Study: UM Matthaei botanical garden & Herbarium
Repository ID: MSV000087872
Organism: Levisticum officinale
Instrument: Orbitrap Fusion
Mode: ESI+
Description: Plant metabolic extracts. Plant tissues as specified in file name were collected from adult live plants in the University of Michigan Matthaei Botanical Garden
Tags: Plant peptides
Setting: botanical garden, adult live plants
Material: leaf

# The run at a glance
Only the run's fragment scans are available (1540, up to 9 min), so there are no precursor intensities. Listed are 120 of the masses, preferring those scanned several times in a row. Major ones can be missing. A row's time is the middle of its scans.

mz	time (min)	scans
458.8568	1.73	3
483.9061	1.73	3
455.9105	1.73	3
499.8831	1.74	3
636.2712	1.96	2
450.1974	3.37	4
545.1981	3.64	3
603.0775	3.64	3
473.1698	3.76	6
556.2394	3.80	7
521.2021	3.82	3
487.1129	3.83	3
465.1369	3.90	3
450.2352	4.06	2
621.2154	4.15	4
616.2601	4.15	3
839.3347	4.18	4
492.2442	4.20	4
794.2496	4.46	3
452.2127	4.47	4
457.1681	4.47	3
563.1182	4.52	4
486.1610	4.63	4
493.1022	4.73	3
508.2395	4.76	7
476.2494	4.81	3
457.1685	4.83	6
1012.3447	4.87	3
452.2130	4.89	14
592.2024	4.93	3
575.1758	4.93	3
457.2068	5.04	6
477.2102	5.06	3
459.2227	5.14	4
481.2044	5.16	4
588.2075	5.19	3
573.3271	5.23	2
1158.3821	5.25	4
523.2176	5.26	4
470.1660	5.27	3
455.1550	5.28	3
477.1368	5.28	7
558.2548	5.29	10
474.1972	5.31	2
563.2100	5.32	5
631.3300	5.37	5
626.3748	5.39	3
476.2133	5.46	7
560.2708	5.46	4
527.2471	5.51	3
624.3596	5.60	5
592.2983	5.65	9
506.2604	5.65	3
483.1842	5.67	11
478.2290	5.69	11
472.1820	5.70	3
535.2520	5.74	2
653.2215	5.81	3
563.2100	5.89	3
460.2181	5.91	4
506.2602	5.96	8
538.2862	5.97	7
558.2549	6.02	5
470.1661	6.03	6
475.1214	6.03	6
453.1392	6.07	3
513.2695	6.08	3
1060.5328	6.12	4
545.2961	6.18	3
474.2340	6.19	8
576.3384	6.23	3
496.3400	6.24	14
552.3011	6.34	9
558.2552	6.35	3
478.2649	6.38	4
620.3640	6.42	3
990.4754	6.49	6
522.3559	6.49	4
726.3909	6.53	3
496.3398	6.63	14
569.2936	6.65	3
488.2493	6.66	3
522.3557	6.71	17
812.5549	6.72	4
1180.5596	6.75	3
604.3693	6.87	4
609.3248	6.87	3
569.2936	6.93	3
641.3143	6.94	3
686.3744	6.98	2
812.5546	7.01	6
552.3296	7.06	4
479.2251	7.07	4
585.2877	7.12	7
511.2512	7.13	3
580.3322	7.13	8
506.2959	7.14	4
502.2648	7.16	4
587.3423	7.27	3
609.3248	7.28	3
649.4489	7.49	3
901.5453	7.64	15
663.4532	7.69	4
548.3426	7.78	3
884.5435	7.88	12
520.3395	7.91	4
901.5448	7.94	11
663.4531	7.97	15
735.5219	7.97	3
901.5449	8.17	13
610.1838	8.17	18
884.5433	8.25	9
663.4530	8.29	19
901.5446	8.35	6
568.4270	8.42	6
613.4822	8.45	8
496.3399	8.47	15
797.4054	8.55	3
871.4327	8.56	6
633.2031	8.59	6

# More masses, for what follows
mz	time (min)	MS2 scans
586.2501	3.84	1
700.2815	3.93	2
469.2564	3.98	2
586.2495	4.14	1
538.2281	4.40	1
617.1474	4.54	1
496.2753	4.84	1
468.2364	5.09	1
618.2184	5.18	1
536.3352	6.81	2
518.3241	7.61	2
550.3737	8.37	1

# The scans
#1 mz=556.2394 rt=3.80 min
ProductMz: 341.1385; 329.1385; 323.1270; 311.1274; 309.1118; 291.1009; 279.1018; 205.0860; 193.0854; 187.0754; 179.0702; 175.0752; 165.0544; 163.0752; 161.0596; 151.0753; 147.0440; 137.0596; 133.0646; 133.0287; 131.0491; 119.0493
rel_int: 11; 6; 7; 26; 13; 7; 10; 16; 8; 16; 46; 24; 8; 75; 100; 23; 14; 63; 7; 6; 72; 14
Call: Tentatively COc1cc(C(OC2OC(CO)C(O)C(O)C2O)C(CO)Oc2ccc(C=CCO)cc2OC)ccc1O or a related isomer (C26H34O12, [M+NH4]+).
Fragment ions:
- 119.0493 C8H7O+
- 131.0491 C9H7O+
- 133.0287 C8H5O2+
- 133.0646 C9H9O+
- 137.0596 C8H9O2+
- 147.0440 C9H7O2+
- 151.0753 C9H11O2+
- 161.0596 C10H9O2+
- 163.0752 C10H11O2+
- 165.0544 C9H9O3+
- 175.0752 C11H11O2+
- 179.0702 C10H11O3+
- 187.0754 C12H11O2+
- 193.0854 C11H13O3+
- 205.0860 C12H13O3+
- 279.1018 C18H15O3+
- 291.1009 C19H15O3+
- 329.1385 C19H21O5+

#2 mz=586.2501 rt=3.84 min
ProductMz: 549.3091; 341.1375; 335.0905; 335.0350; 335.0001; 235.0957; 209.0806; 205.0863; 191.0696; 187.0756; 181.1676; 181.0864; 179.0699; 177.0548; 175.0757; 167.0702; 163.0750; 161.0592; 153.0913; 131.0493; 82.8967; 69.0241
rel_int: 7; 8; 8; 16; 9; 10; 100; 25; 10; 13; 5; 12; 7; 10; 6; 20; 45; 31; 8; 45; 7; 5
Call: Tentatively COc1cc(C=CCO)ccc1OC(CO)C(OC1OC(CO)C(O)C(O)C1O)c1cc(OC)c(O)c(OC)c1 or a related isomer (C27H36O13, [M+NH4]+).
Fragment ions:
- 131.0493 C9H7O+
- 153.0913 C9H13O2+
- 161.0592 C10H9O2+
- 163.0750 C10H11O2+
- 167.0702 C9H11O3+
- 175.0757 C11H11O2+
- 177.0548 C10H9O3+
- 179.0699 C10H11O3+
- 181.0864 C10H13O3+
- 187.0756 C12H11O2+
- 191.0696 C11H11O3+
- 205.0863 C12H13O3+
- 209.0806 C11H13O4+
Ranked candidates for C27H36O13 [M+NH4]+:
- COc1cc(C=CCO)ccc1OC(CO)C(OC1OC(CO)C(O)C(O)C1O)c1cc(OC)c(O)c(OC)c1: 15%
- COc1cc(C=CCO)ccc1OC(CO)C(O)c1cc(OC)c(OC2OC(CO)C(O)C(O)C2O)c(OC)c1: 7%
- Guaiacylglycerol beta-sinapyl ether 7-O-glucoside, COc1cc(C(OC2OC(CO)C(O)C(O)C2O)C(CO)Oc2c(OC)cc(C=CCO)cc2OC)ccc1O: 4%
- Citrusin B, COc1cc(C(O)C(CO)Oc2c(OC)cc(C=CCO)cc2OC)ccc1OC1OC(CO)C(O)C(O)C1O: 3%
- not listed: 71%

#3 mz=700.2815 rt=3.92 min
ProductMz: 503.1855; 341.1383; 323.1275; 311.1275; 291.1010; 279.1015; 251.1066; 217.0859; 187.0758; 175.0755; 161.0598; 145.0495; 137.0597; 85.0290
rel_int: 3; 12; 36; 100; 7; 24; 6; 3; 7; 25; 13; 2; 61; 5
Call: Tentatively COc1cc(C2Oc3c(OC)cc(C=CCOC4OC(CO)C(O)C(O)C4O)cc3C2CO)ccc1OC1OC(CO)C(O)C(O)C1O or a related isomer (C32H42O16, [M+NH4]+). Likely class: 2-arylbenzofuran flavonoids.
Fragment ions:
- 85.0290 C4H5O2+
- 137.0597 C8H9O2+
- 161.0598 C10H9O2+
- 175.0755 C11H11O2+
- 187.0758 C12H11O2+
- 251.1066 C17H15O2+
- 279.1015 C18H15O3+
- 291.1010 C19H15O3+
- 311.1275 C19H19O4+
- 323.1275 C20H19O4+
- 341.1383 C20H21O5+

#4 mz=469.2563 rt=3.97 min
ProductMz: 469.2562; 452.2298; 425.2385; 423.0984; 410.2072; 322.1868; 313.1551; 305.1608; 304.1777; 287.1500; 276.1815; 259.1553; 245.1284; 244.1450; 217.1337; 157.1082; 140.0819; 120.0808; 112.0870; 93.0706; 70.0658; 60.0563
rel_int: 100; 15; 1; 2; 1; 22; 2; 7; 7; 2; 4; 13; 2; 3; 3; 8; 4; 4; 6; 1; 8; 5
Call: Tentatively Arg-Phe-Phe, NC(N)=NCCCC(N)C(=O)NC(Cc1ccccc1)C(=O)NC(Cc1ccccc1)C(=O)O or a related isomer (C24H32N6O4, [M+H]+).
Fragment ions:
- 70.0658 C4H8N+
- 93.0706 C7H9+
- 112.0870 C5H10N3+
- 120.0808 C8H10N+
- 140.0819 C6H10N3O+
- 157.1082 C6H13N4O+
- 217.1337 C13H17N2O+
- 244.1450 C14H18N3O+
- 245.1284 C14H17N2O2+
- 259.1553 C14H19N4O+
- 276.1815 C14H22N5O+
- 287.1500 C15H19N4O2+
- 304.1777 C15H22N5O2+
- 305.1608 C15H21N4O3+
- 313.1551 C18H21N2O3+
- 322.1868 C15H24N5O3+
- 410.2072 C23H28N3O4+ (CH5N3 lost)
- 452.2298 C24H30N5O4+ (NH3 lost)
- 469.2562 C24H33N6O4+ precursor
Ranked candidates for C24H32N6O4 [M+H]+:
- Arg-Phe-Phe, NC(N)=NCCCC(N)C(=O)NC(Cc1ccccc1)C(=O)NC(Cc1ccccc1)C(=O)O: 39%
- Phe-Arg-Phe, NC(N)=NCCCC(NC(=O)C(N)Cc1ccccc1)C(=O)NC(Cc1ccccc1)C(=O)O: 5%
- not listed: 56%

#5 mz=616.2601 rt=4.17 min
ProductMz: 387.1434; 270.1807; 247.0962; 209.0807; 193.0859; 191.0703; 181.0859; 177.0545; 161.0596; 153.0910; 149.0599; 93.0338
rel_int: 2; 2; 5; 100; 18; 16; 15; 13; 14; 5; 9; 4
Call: Tentatively COc1cc(C=CCO)cc(OC)c1OC(CO)C(O)c1cc(OC)c(OC2OC(CO)C(O)C(O)C2O)c(OC)c1 or a related isomer (C28H38O14, [M+NH4]+).
Fragment ions:
- 149.0599 C9H9O2+
- 153.0910 C9H13O2+
- 161.0596 C10H9O2+
- 177.0545 C10H9O3+
- 181.0859 C10H13O3+
- 191.0703 C11H11O3+
- 193.0859 C11H13O3+
- 209.0807 C11H13O4+
- 247.0962 C14H15O4+
Ranked candidates for C28H38O14 [M+NH4]+:
- COc1cc(C=CCO)cc(OC)c1OC(CO)C(O)c1cc(OC)c(OC2OC(CO)C(O)C(O)C2O)c(OC)c1: 11%
- COc1cc(C(O)C(COC2OC(CO)C(O)C(O)C2O)Oc2c(OC)cc(C=CCO)cc2OC)cc(OC)c1O: 9%
- COc1cc(C(O)C(CO)Oc2c(OC)cc(C=CCOC3OC(CO)C(O)C(O)C3O)cc2OC)cc(OC)c1O: 4%
- COc1cc(C(O)C(COC2C(O)OC(CO)C(O)C2O)Oc2c(OC)cc(C=CCO)cc2OC)cc(OC)c1O: 3%
- not listed: 73%

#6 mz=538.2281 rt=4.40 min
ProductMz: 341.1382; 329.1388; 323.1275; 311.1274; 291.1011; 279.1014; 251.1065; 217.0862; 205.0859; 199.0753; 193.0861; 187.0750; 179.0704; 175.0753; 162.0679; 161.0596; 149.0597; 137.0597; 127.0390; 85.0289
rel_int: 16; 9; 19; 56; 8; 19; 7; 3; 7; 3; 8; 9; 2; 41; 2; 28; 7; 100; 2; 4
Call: Tentatively COc1cc(C2Oc3c(OC)cc(C=CCO)cc3C2COC2OC(CO)C(O)C(O)C2O)ccc1O or a related isomer (C26H32O11, [M+NH4]+).
Fragment ions:
- 137.0597 C8H9O2+
- 149.0597 C9H9O2+
- 161.0596 C10H9O2+
- 175.0753 C11H11O2+
- 187.0750 C12H11O2+
- 193.0861 C11H13O3+
- 205.0859 C12H13O3+
- 251.1065 C17H15O2+
- 279.1014 C18H15O3+
- 291.1011 C19H15O3+
- 311.1274 C19H19O4+
- 329.1388 C19H21O5+
- 341.1382 C20H21O5+

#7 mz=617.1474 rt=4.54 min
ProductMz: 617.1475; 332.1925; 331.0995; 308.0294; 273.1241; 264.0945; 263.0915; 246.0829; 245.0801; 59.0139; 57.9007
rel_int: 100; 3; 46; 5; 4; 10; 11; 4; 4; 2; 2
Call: [M+Na]+ of C27H30O15: kaempferol-3-O-rutinoside, CC1OC(OCC2OC(Oc3c(-c4ccc(O)cc4)oc4cc(O)cc(O)c4c3=O)C(O)C(O)C2O)C(O)C(O)C1O, or an isomer much like it.
Fragment ions:
- 263.0915 C14H15O5+
- 264.0945 C21H12+•
- 308.0294 C15H9NaO6+•
- 331.0995 C12H20NaO9+
- 617.1475 C27H30NaO15+ precursor

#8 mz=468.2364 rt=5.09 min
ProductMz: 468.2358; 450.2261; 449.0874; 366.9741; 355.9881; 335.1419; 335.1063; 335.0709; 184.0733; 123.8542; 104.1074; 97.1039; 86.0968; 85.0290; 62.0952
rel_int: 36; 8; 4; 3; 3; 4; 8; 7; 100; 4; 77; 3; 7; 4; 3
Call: A weak lead: LPC 12:2;O2, C20H38NO9P, [M+H]+.
Fragment ions:
- 86.0968 C5H12N+
- 104.1074 C5H14NO+
- 184.0733 C5H15NO4P+
- 450.2261 C20H37NO8P+ (H2O lost)
- 468.2358 C20H39NO9P+ precursor

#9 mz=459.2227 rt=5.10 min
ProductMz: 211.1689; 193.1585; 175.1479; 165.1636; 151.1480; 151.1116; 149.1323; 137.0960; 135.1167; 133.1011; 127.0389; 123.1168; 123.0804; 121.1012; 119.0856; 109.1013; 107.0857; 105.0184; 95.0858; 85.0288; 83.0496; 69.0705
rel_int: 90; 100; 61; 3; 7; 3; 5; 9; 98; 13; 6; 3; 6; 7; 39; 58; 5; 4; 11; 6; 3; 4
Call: Tentatively CC1=CC(=O)CC(C)(C)C1CCC(C)OC1OC(COC(=O)CC(=O)O)C(O)C(O)C1O or a related isomer (C22H34O10, [M+H]+). Likely class: Fatty Acyls.
Fragment ions:
- 85.0288 C4H5O2+
- 95.0858 C7H11+
- 107.0857 C8H11+
- 109.1013 C8H13+
- 119.0856 C9H11+
- 121.1012 C9H13+
- 123.0804 C8H11O+
- 127.0389 C6H7O3+
- 133.1011 C10H13+
- 135.1167 C10H15+
- 137.0960 C9H13O+
- 149.1323 C11H17+
- 151.1480 C11H19+
- 175.1479 C13H19+
- 193.1585 C13H21O+
- 211.1689 C13H23O2+

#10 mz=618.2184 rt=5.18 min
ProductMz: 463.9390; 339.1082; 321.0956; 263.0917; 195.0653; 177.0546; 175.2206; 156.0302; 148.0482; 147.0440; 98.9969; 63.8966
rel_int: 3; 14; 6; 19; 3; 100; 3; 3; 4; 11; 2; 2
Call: Tentatively COc1cc(C=CC(=O)OCC2OC(OC(C)(C)C3Cc4cc5ccc(=O)oc5c(O)c4O3)C(O)C(O)C2O)ccc1O or a related isomer (C30H32O13, [M+NH4]+).
Fragment ions:
- 147.0440 C9H7O2+
- 177.0546 C10H9O3+
- 263.0917 C14H15O5+
- 339.1082 C16H19O8+
Ranked candidates for C30H32O13 [M+NH4]+:
- COc1cc(C=CC(=O)OCC2OC(OC(C)(C)C3Cc4cc5ccc(=O)oc5c(O)c4O3)C(O)C(O)C2O)ccc1O: 13%
- not listed: 87%

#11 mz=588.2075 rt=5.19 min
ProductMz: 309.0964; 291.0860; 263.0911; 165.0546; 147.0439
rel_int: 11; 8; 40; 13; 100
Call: Tentatively Apiumoside, CC(C)(OC1OC(COC(=O)C=Cc2ccc(O)cc2)C(O)C(O)C1O)C1Cc2cc3ccc(=O)oc3c(O)c2O1 or a related isomer (C29H30O12, [M+NH4]+).
Fragment ions:
- 147.0439 C9H7O2+
- 165.0546 C9H9O3+
- 263.0911 C14H15O5+
- 291.0860 C15H15O6+
- 309.0964 C15H17O7+
Ranked candidates for C29H30O12 [M+NH4]+:
- Apiumoside, CC(C)(OC1OC(COC(=O)C=Cc2ccc(O)cc2)C(O)C(O)C1O)C1Cc2cc3ccc(=O)oc3c(O)c2O1: 22%
- not listed: 78%

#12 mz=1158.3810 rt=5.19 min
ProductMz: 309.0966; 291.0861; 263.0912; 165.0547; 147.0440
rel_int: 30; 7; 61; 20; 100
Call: Comes out with scan 11, and the two masses fit one molecule, C29H30O12, as [M+NH4]+ there and [2M+NH4]+ here. Tentatively Apiumoside, CC(C)(OC1OC(COC(=O)C=Cc2ccc(O)cc2)C(O)C(O)C1O)C1Cc2cc3ccc(=O)oc3c(O)c2O1 or a related isomer (C29H30O12, [2M+NH4]+). Another ion of the same compound would help confirm this.
Fragment ions:
- 147.0440 C9H7O2+
- 165.0547 C9H9O3+
- 263.0912 C14H15O5+
- 291.0861 C15H15O6+
- 309.0966 C15H17O7+

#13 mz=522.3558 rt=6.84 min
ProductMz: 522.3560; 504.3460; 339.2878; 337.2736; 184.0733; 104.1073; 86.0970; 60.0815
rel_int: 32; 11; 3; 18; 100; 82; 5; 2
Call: LPC 18:1, C26H52NO7P, [M+H]+; lysophosphatidylcholine by its class-specific fragments.
Fragment ions:
- 86.0970 C5H12N+
- 104.1073 C5H14NO+
- 184.0733 C5H15NO4P+
- 337.2736 C21H37O3+
- 504.3460 C26H51NO6P+ (H2O lost)
- 522.3560 C26H53NO7P+ precursor

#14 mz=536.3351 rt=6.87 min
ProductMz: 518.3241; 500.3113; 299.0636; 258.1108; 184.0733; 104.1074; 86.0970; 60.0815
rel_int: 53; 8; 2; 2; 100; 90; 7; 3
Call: A weak lead: LPC 18:2;O, C26H50NO8P, [M+H]+.
Fragment ions:
- 86.0970 C5H12N+
- 104.1074 C5H14NO+
- 184.0733 C5H15NO4P+
- 518.3241 C26H49NO7P+ (H2O lost)

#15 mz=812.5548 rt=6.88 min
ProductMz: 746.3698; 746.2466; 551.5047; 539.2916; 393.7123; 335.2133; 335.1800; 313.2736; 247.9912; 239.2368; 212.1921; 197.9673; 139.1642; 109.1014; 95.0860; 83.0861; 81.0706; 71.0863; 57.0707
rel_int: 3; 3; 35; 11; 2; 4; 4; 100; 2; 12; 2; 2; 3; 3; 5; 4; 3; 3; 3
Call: [M+NH4]+ of SQDG 16:0_16:0, C41H78O12S (rule-based lipid annotation). The spectrum gives chain length, not branching or attachment site.
Fragment ions:
- 95.0860 C7H11+
- 239.2368 C16H31O+
- 313.2736 C19H37O3+
- 551.5047 C35H67O4+

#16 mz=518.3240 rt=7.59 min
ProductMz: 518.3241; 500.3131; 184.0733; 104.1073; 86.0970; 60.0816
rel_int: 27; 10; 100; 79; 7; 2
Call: [M+H]+ of LPC 18:3, C26H48NO7P (rule-based lipid annotation). The chain is known only by its carbons and double bonds.
Fragment ions:
- 86.0970 C5H12N+
- 104.1073 C5H14NO+
- 184.0733 C5H15NO4P+
- 500.3131 C26H47NO6P+ (H2O lost)
- 518.3241 C26H49NO7P+ precursor

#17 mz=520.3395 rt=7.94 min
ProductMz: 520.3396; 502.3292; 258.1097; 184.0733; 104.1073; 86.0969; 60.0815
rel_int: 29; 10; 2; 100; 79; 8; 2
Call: lysophosphatidylcholine; LPC 18:2; C26H50NO7P; [M+H]+.
Fragment ions:
- 86.0969 C5H12N+
- 104.1073 C5H14NO+
- 184.0733 C5H15NO4P+
- 502.3292 C26H49NO6P+ (H2O lost)
- 520.3396 C26H51NO7P+ precursor

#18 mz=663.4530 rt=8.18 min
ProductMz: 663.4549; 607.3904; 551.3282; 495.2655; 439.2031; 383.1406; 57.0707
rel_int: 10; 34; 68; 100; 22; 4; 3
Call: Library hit: Tris(2,4-di-tert-butylphenyl)phosphate; C42H63O4P; [M+H]+; CC(C)(C)c1ccc(OP(=O)(Oc2ccc(C(C)(C)C)cc2C(C)(C)C)Oc2ccc(C(C)(C)C)cc2C(C)(C)C)c(C(C)(C)C)c1. Regioisomers cannot be ruled out by MS2.
Fragment ions:
- 383.1406 C22H24O4P+
- 439.2031 C26H32O4P+
- 495.2655 C30H40O4P+
- 551.3282 C34H48O4P+
- 607.3904 C38H56O4P+ (C4H8 lost)
- 663.4549 C42H64O4P+ precursor

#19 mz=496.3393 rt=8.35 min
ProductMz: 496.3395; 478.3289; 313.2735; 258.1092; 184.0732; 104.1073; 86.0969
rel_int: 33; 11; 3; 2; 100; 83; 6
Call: Level 3: LPC 16:0 | C24H50NO7P | [M+H]+.
Fragment ions:
- 86.0969 C5H12N+
- 104.1073 C5H14NO+
- 184.0732 C5H15NO4P+
- 478.3289 C24H49NO6P+ (H2O lost)
- 496.3395 C24H51NO7P+ precursor

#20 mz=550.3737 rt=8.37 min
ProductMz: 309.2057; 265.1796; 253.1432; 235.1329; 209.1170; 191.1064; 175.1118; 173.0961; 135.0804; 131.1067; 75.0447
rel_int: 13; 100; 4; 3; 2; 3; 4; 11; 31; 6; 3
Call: Tentatively CCCCOCCOCC(O)COc1ccc(C(C)(C)c2ccc(OCC(O)COCCCC)cc2)cc1 (C31H48O7, [M+NH4]+). Likely class: Benzene and substituted derivatives.
Fragment ions:
- 131.1067 C7H15O2+
- 135.0804 C9H11O+
- 173.0961 C12H13O+
- 253.1432 C14H21O4+
- 265.1796 C16H25O3+
- 309.2057 C18H29O4+
Ranked candidates for C31H48O7 [M+NH4]+:
- CCCCOCCOCC(O)COc1ccc(C(C)(C)c2ccc(OCC(O)COCCCC)cc2)cc1: 65%
- CC(C)COCCOCC(O)COc1ccc(C(C)(C)c2ccc(OCC(O)COCC(C)C)cc2)cc1 (in silico): 3%
- not listed: 32%

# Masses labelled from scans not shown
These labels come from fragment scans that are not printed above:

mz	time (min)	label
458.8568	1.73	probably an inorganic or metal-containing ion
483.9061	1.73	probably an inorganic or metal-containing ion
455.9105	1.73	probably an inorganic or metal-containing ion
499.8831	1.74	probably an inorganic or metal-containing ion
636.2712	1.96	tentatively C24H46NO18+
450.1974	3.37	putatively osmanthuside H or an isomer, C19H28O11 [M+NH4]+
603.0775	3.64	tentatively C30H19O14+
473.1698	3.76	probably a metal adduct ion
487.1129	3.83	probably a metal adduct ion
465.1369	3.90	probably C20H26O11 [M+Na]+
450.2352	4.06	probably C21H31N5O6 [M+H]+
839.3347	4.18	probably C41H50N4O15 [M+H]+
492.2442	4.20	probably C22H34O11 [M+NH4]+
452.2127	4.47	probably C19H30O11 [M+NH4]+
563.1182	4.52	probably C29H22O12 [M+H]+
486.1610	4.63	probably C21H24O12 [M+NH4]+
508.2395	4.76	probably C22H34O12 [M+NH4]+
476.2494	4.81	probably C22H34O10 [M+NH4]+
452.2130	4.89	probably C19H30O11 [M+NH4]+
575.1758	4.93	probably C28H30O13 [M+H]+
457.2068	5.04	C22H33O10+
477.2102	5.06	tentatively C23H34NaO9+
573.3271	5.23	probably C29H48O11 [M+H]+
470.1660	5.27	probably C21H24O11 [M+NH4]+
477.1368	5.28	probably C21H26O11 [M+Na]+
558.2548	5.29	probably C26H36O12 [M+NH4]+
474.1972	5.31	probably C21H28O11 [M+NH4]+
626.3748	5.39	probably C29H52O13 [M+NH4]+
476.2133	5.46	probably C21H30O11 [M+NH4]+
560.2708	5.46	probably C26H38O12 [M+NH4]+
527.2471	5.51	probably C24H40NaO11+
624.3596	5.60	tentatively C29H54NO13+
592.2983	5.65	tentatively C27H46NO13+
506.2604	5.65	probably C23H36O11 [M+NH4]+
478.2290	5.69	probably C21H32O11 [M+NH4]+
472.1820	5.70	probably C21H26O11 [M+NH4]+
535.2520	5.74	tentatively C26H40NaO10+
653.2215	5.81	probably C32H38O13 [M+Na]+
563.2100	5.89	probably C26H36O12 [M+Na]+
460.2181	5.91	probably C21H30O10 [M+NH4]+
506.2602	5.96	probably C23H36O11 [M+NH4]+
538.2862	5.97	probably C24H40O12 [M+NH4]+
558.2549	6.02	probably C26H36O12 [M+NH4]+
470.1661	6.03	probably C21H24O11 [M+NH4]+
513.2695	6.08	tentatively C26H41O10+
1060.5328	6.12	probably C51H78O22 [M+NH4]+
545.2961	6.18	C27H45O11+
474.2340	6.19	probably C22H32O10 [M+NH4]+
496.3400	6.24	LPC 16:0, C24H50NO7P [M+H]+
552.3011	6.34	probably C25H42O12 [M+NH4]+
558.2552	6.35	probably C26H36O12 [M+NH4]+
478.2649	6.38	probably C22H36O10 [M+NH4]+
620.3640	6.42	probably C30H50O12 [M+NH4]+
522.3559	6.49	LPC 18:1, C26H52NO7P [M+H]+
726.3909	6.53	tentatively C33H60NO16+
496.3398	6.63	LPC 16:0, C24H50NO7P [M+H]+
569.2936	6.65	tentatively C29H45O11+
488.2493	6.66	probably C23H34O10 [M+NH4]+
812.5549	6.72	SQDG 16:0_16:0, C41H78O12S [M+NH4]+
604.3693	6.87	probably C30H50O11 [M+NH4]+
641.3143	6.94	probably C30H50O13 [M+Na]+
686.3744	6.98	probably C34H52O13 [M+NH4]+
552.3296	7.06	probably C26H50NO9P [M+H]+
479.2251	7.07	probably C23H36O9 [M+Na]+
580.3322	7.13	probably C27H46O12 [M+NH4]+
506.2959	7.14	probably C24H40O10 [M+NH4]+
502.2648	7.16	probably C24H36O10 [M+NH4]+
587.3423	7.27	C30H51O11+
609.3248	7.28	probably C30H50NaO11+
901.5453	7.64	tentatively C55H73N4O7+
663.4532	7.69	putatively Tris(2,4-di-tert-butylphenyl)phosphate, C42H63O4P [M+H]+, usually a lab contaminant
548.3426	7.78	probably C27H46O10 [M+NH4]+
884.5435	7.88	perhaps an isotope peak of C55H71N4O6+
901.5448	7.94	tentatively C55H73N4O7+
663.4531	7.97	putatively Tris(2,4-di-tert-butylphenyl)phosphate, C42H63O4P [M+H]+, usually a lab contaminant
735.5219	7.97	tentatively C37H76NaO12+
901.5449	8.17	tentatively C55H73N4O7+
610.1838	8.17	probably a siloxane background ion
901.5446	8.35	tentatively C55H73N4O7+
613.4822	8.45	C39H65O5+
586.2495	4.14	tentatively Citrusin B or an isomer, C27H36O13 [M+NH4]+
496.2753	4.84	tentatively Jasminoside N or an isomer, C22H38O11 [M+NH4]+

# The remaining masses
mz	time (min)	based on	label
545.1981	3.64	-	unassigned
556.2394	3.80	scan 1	tentatively COc1cc(C(OC2OC(CO)C(O)C(O)C2O)C(CO)Oc2ccc(C=CCO)cc2OC)ccc1O or an isomer, C26H34O12 [M+NH4]+
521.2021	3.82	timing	probably [M+H-H2O]+ of the molecule that gives 556.2394 (C26H34O12)
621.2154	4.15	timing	probably [M+Na]+ of the molecule that gives 616.2601 (C28H38O14)
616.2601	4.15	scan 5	tentatively COc1cc(C=CCO)cc(OC)c1OC(CO)C(O)c1cc(OC)c(OC2OC(CO)C(O)C(O)C2O)c(OC)c1 or an isomer, C28H38O14 [M+NH4]+
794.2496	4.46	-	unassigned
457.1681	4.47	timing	probably [M+Na]+ of the molecule that gives 452.2127 (C19H30O11)
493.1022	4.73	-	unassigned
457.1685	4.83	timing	probably [M+Na]+ of the molecule that gives 452.2130 (C19H30O11)
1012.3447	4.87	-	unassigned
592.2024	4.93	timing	probably [M+NH4]+ of the molecule that gives 575.1758 (C28H30O13)
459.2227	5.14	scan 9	tentatively CC1=CC(=O)CC(C)(C)C1CCC(C)OC1OC(COC(=O)CC(=O)O)C(O)C(O)C1O or an isomer, C22H34O10 [M+H]+
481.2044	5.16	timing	probably [M+Na]+ of the molecule that gives 459.2227 (C22H34O10)
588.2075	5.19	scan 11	tentatively Apiumoside or an isomer, C29H30O12 [M+NH4]+
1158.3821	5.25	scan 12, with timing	probably [2M+NH4]+ of the molecule that gives 588.2075 (tentatively Apiumoside or an isomer)
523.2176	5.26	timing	probably [M+H-H2O]+ of the molecule that gives 558.2548 (C26H36O12)
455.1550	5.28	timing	probably [M+H]+ of the molecule that gives 477.1368 (C21H26O11)
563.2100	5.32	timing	probably [M+Na]+ of the molecule that gives 558.2548 (C26H36O12)
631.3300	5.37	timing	probably [M+Na]+ of the molecule that gives 626.3748 (C29H52O13)
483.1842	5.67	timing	probably [M+Na]+ of the molecule that gives 478.2290 (C21H32O11)
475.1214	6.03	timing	probably [M+Na]+ of the molecule that gives 470.1661 (C21H24O11)
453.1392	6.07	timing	probably [M+H]+ of the molecule that gives 470.1661 (C21H24O11)
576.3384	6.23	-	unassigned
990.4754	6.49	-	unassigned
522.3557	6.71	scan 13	LPC 18:1, C26H52NO7P [M+H]+
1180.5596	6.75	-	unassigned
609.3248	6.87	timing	probably [M+Na]+ of the molecule that gives 604.3693 (C30H50O11)
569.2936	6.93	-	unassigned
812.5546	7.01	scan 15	SQDG 16:0_16:0, C41H78O12S [M+NH4]+
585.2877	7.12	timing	probably [M+Na]+ of the molecule that gives 580.3322 (C27H46O12)
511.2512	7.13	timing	probably [M+Na]+ of the molecule that gives 506.2959 (C24H40O10)
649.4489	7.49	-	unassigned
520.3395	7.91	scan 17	LPC 18:2, C26H50NO7P [M+H]+
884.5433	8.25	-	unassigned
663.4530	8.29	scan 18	putatively Tris(2,4-di-tert-butylphenyl)phosphate, C42H63O4P [M+H]+, usually a lab contaminant
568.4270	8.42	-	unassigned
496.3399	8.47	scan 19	LPC 16:0, C24H50NO7P [M+H]+
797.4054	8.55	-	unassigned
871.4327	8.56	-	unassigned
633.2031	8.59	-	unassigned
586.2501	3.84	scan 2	tentatively COc1cc(C=CCO)ccc1OC(CO)C(OC1OC(CO)C(O)C(O)C1O)c1cc(OC)c(O)c(OC)c1 or an isomer, C27H36O13 [M+NH4]+
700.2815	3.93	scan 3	tentatively COc1cc(C2Oc3c(OC)cc(C=CCOC4OC(CO)C(O)C(O)C4O)cc3C2CO)ccc1OC1OC(CO)C(O)C(O)C1O or an isomer, C32H42O16 [M+NH4]+
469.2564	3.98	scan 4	tentatively Arg-Phe-Phe or an isomer, C24H32N6O4 [M+H]+
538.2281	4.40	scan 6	tentatively COc1cc(C2Oc3c(OC)cc(C=CCO)cc3C2COC2OC(CO)C(O)C(O)C2O)ccc1O or an isomer, C26H32O11 [M+NH4]+
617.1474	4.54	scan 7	kaempferol-3-O-rutinoside or an isomer, C27H30O15 [M+Na]+
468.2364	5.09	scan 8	tentatively LPC 12:2;O2, C20H38NO9P [M+H]+
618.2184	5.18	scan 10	tentatively COc1cc(C=CC(=O)OCC2OC(OC(C)(C)C3Cc4cc5ccc(=O)oc5c(O)c4O3)C(O)C(O)C2O)ccc1O or an isomer, C30H32O13 [M+NH4]+
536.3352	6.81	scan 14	tentatively LPC 18:2;O, C26H50NO8P [M+H]+
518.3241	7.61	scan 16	LPC 18:3, C26H48NO7P [M+H]+
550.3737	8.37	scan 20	tentatively CCCCOCCOCC(O)COc1ccc(C(C)(C)c2ccc(OCC(O)COCCCC)cc2)cc1, C31H48O7 [M+NH4]+, usually a lab contaminant

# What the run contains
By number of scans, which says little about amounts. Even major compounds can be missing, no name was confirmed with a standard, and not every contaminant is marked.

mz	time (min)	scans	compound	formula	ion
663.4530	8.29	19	putatively Tris(2,4-di-tert-butylphenyl)phosphate, usually a lab contaminant	C42H63O4P	[M+H]+
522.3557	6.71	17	LPC 18:1	C26H52NO7P	[M+H]+
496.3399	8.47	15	LPC 16:0	C24H50NO7P	[M+H]+
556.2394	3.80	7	tentatively COc1cc(C(OC2OC(CO)C(O)C(O)C2O)C(CO)Oc2ccc(C=CCO)cc2OC)ccc1O or an isomer	C26H34O12	[M+NH4]+
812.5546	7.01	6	SQDG 16:0_16:0	C41H78O12S	[M+NH4]+
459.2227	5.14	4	tentatively CC1=CC(=O)CC(C)(C)C1CCC(C)OC1OC(COC(=O)CC(=O)O)C(O)C(O)C1O or an isomer	C22H34O10	[M+H]+
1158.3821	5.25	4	tentatively Apiumoside or an isomer	C29H30O12	probably [2M+NH4]+
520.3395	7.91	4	LPC 18:2	C26H50NO7P	[M+H]+
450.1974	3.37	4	putatively osmanthuside H or an isomer	C19H28O11	[M+NH4]+
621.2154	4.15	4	tentatively COc1cc(C=CCO)cc(OC)c1OC(CO)C(O)c1cc(OC)c(OC2OC(CO)C(O)C(O)C2O)c(OC)c1 or an isomer	C28H38O14	probably [M+Na]+
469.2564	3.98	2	tentatively Arg-Phe-Phe or an isomer	C24H32N6O4	[M+H]+
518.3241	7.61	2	LPC 18:3	C26H48NO7P	[M+H]+
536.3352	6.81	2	tentatively LPC 18:2;O	C26H50NO8P	[M+H]+
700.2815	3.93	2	tentatively COc1cc(C2Oc3c(OC)cc(C=CCOC4OC(CO)C(O)C(O)C4O)cc3C2CO)ccc1OC1OC(CO)C(O)C(O)C1O or an isomer	C32H42O16	[M+NH4]+
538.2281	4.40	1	tentatively COc1cc(C2Oc3c(OC)cc(C=CCO)cc3C2COC2OC(CO)C(O)C(O)C2O)ccc1O or an isomer	C26H32O11	[M+NH4]+
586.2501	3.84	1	tentatively COc1cc(C=CCO)ccc1OC(CO)C(OC1OC(CO)C(O)C(O)C1O)c1cc(OC)c(O)c(OC)c1 or an isomer	C27H36O13	[M+NH4]+
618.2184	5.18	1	tentatively COc1cc(C=CC(=O)OCC2OC(OC(C)(C)C3Cc4cc5ccc(=O)oc5c(O)c4O3)C(O)C(O)C2O)ccc1O or an isomer	C30H32O13	[M+NH4]+
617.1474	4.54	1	kaempferol-3-O-rutinoside or an isomer	C27H30O15	[M+Na]+
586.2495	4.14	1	tentatively Citrusin B or an isomer	C27H36O13	[M+NH4]+
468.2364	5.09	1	tentatively LPC 12:2;O2	C20H38NO9P	[M+H]+
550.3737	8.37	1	tentatively CCCCOCCOCC(O)COc1ccc(C(C)(C)c2ccc(OCC(O)COCCCC)cc2)cc1, usually a lab contaminant	C31H48O7	[M+NH4]+
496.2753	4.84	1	tentatively Jasminoside N or an isomer	C22H38O11	[M+NH4]+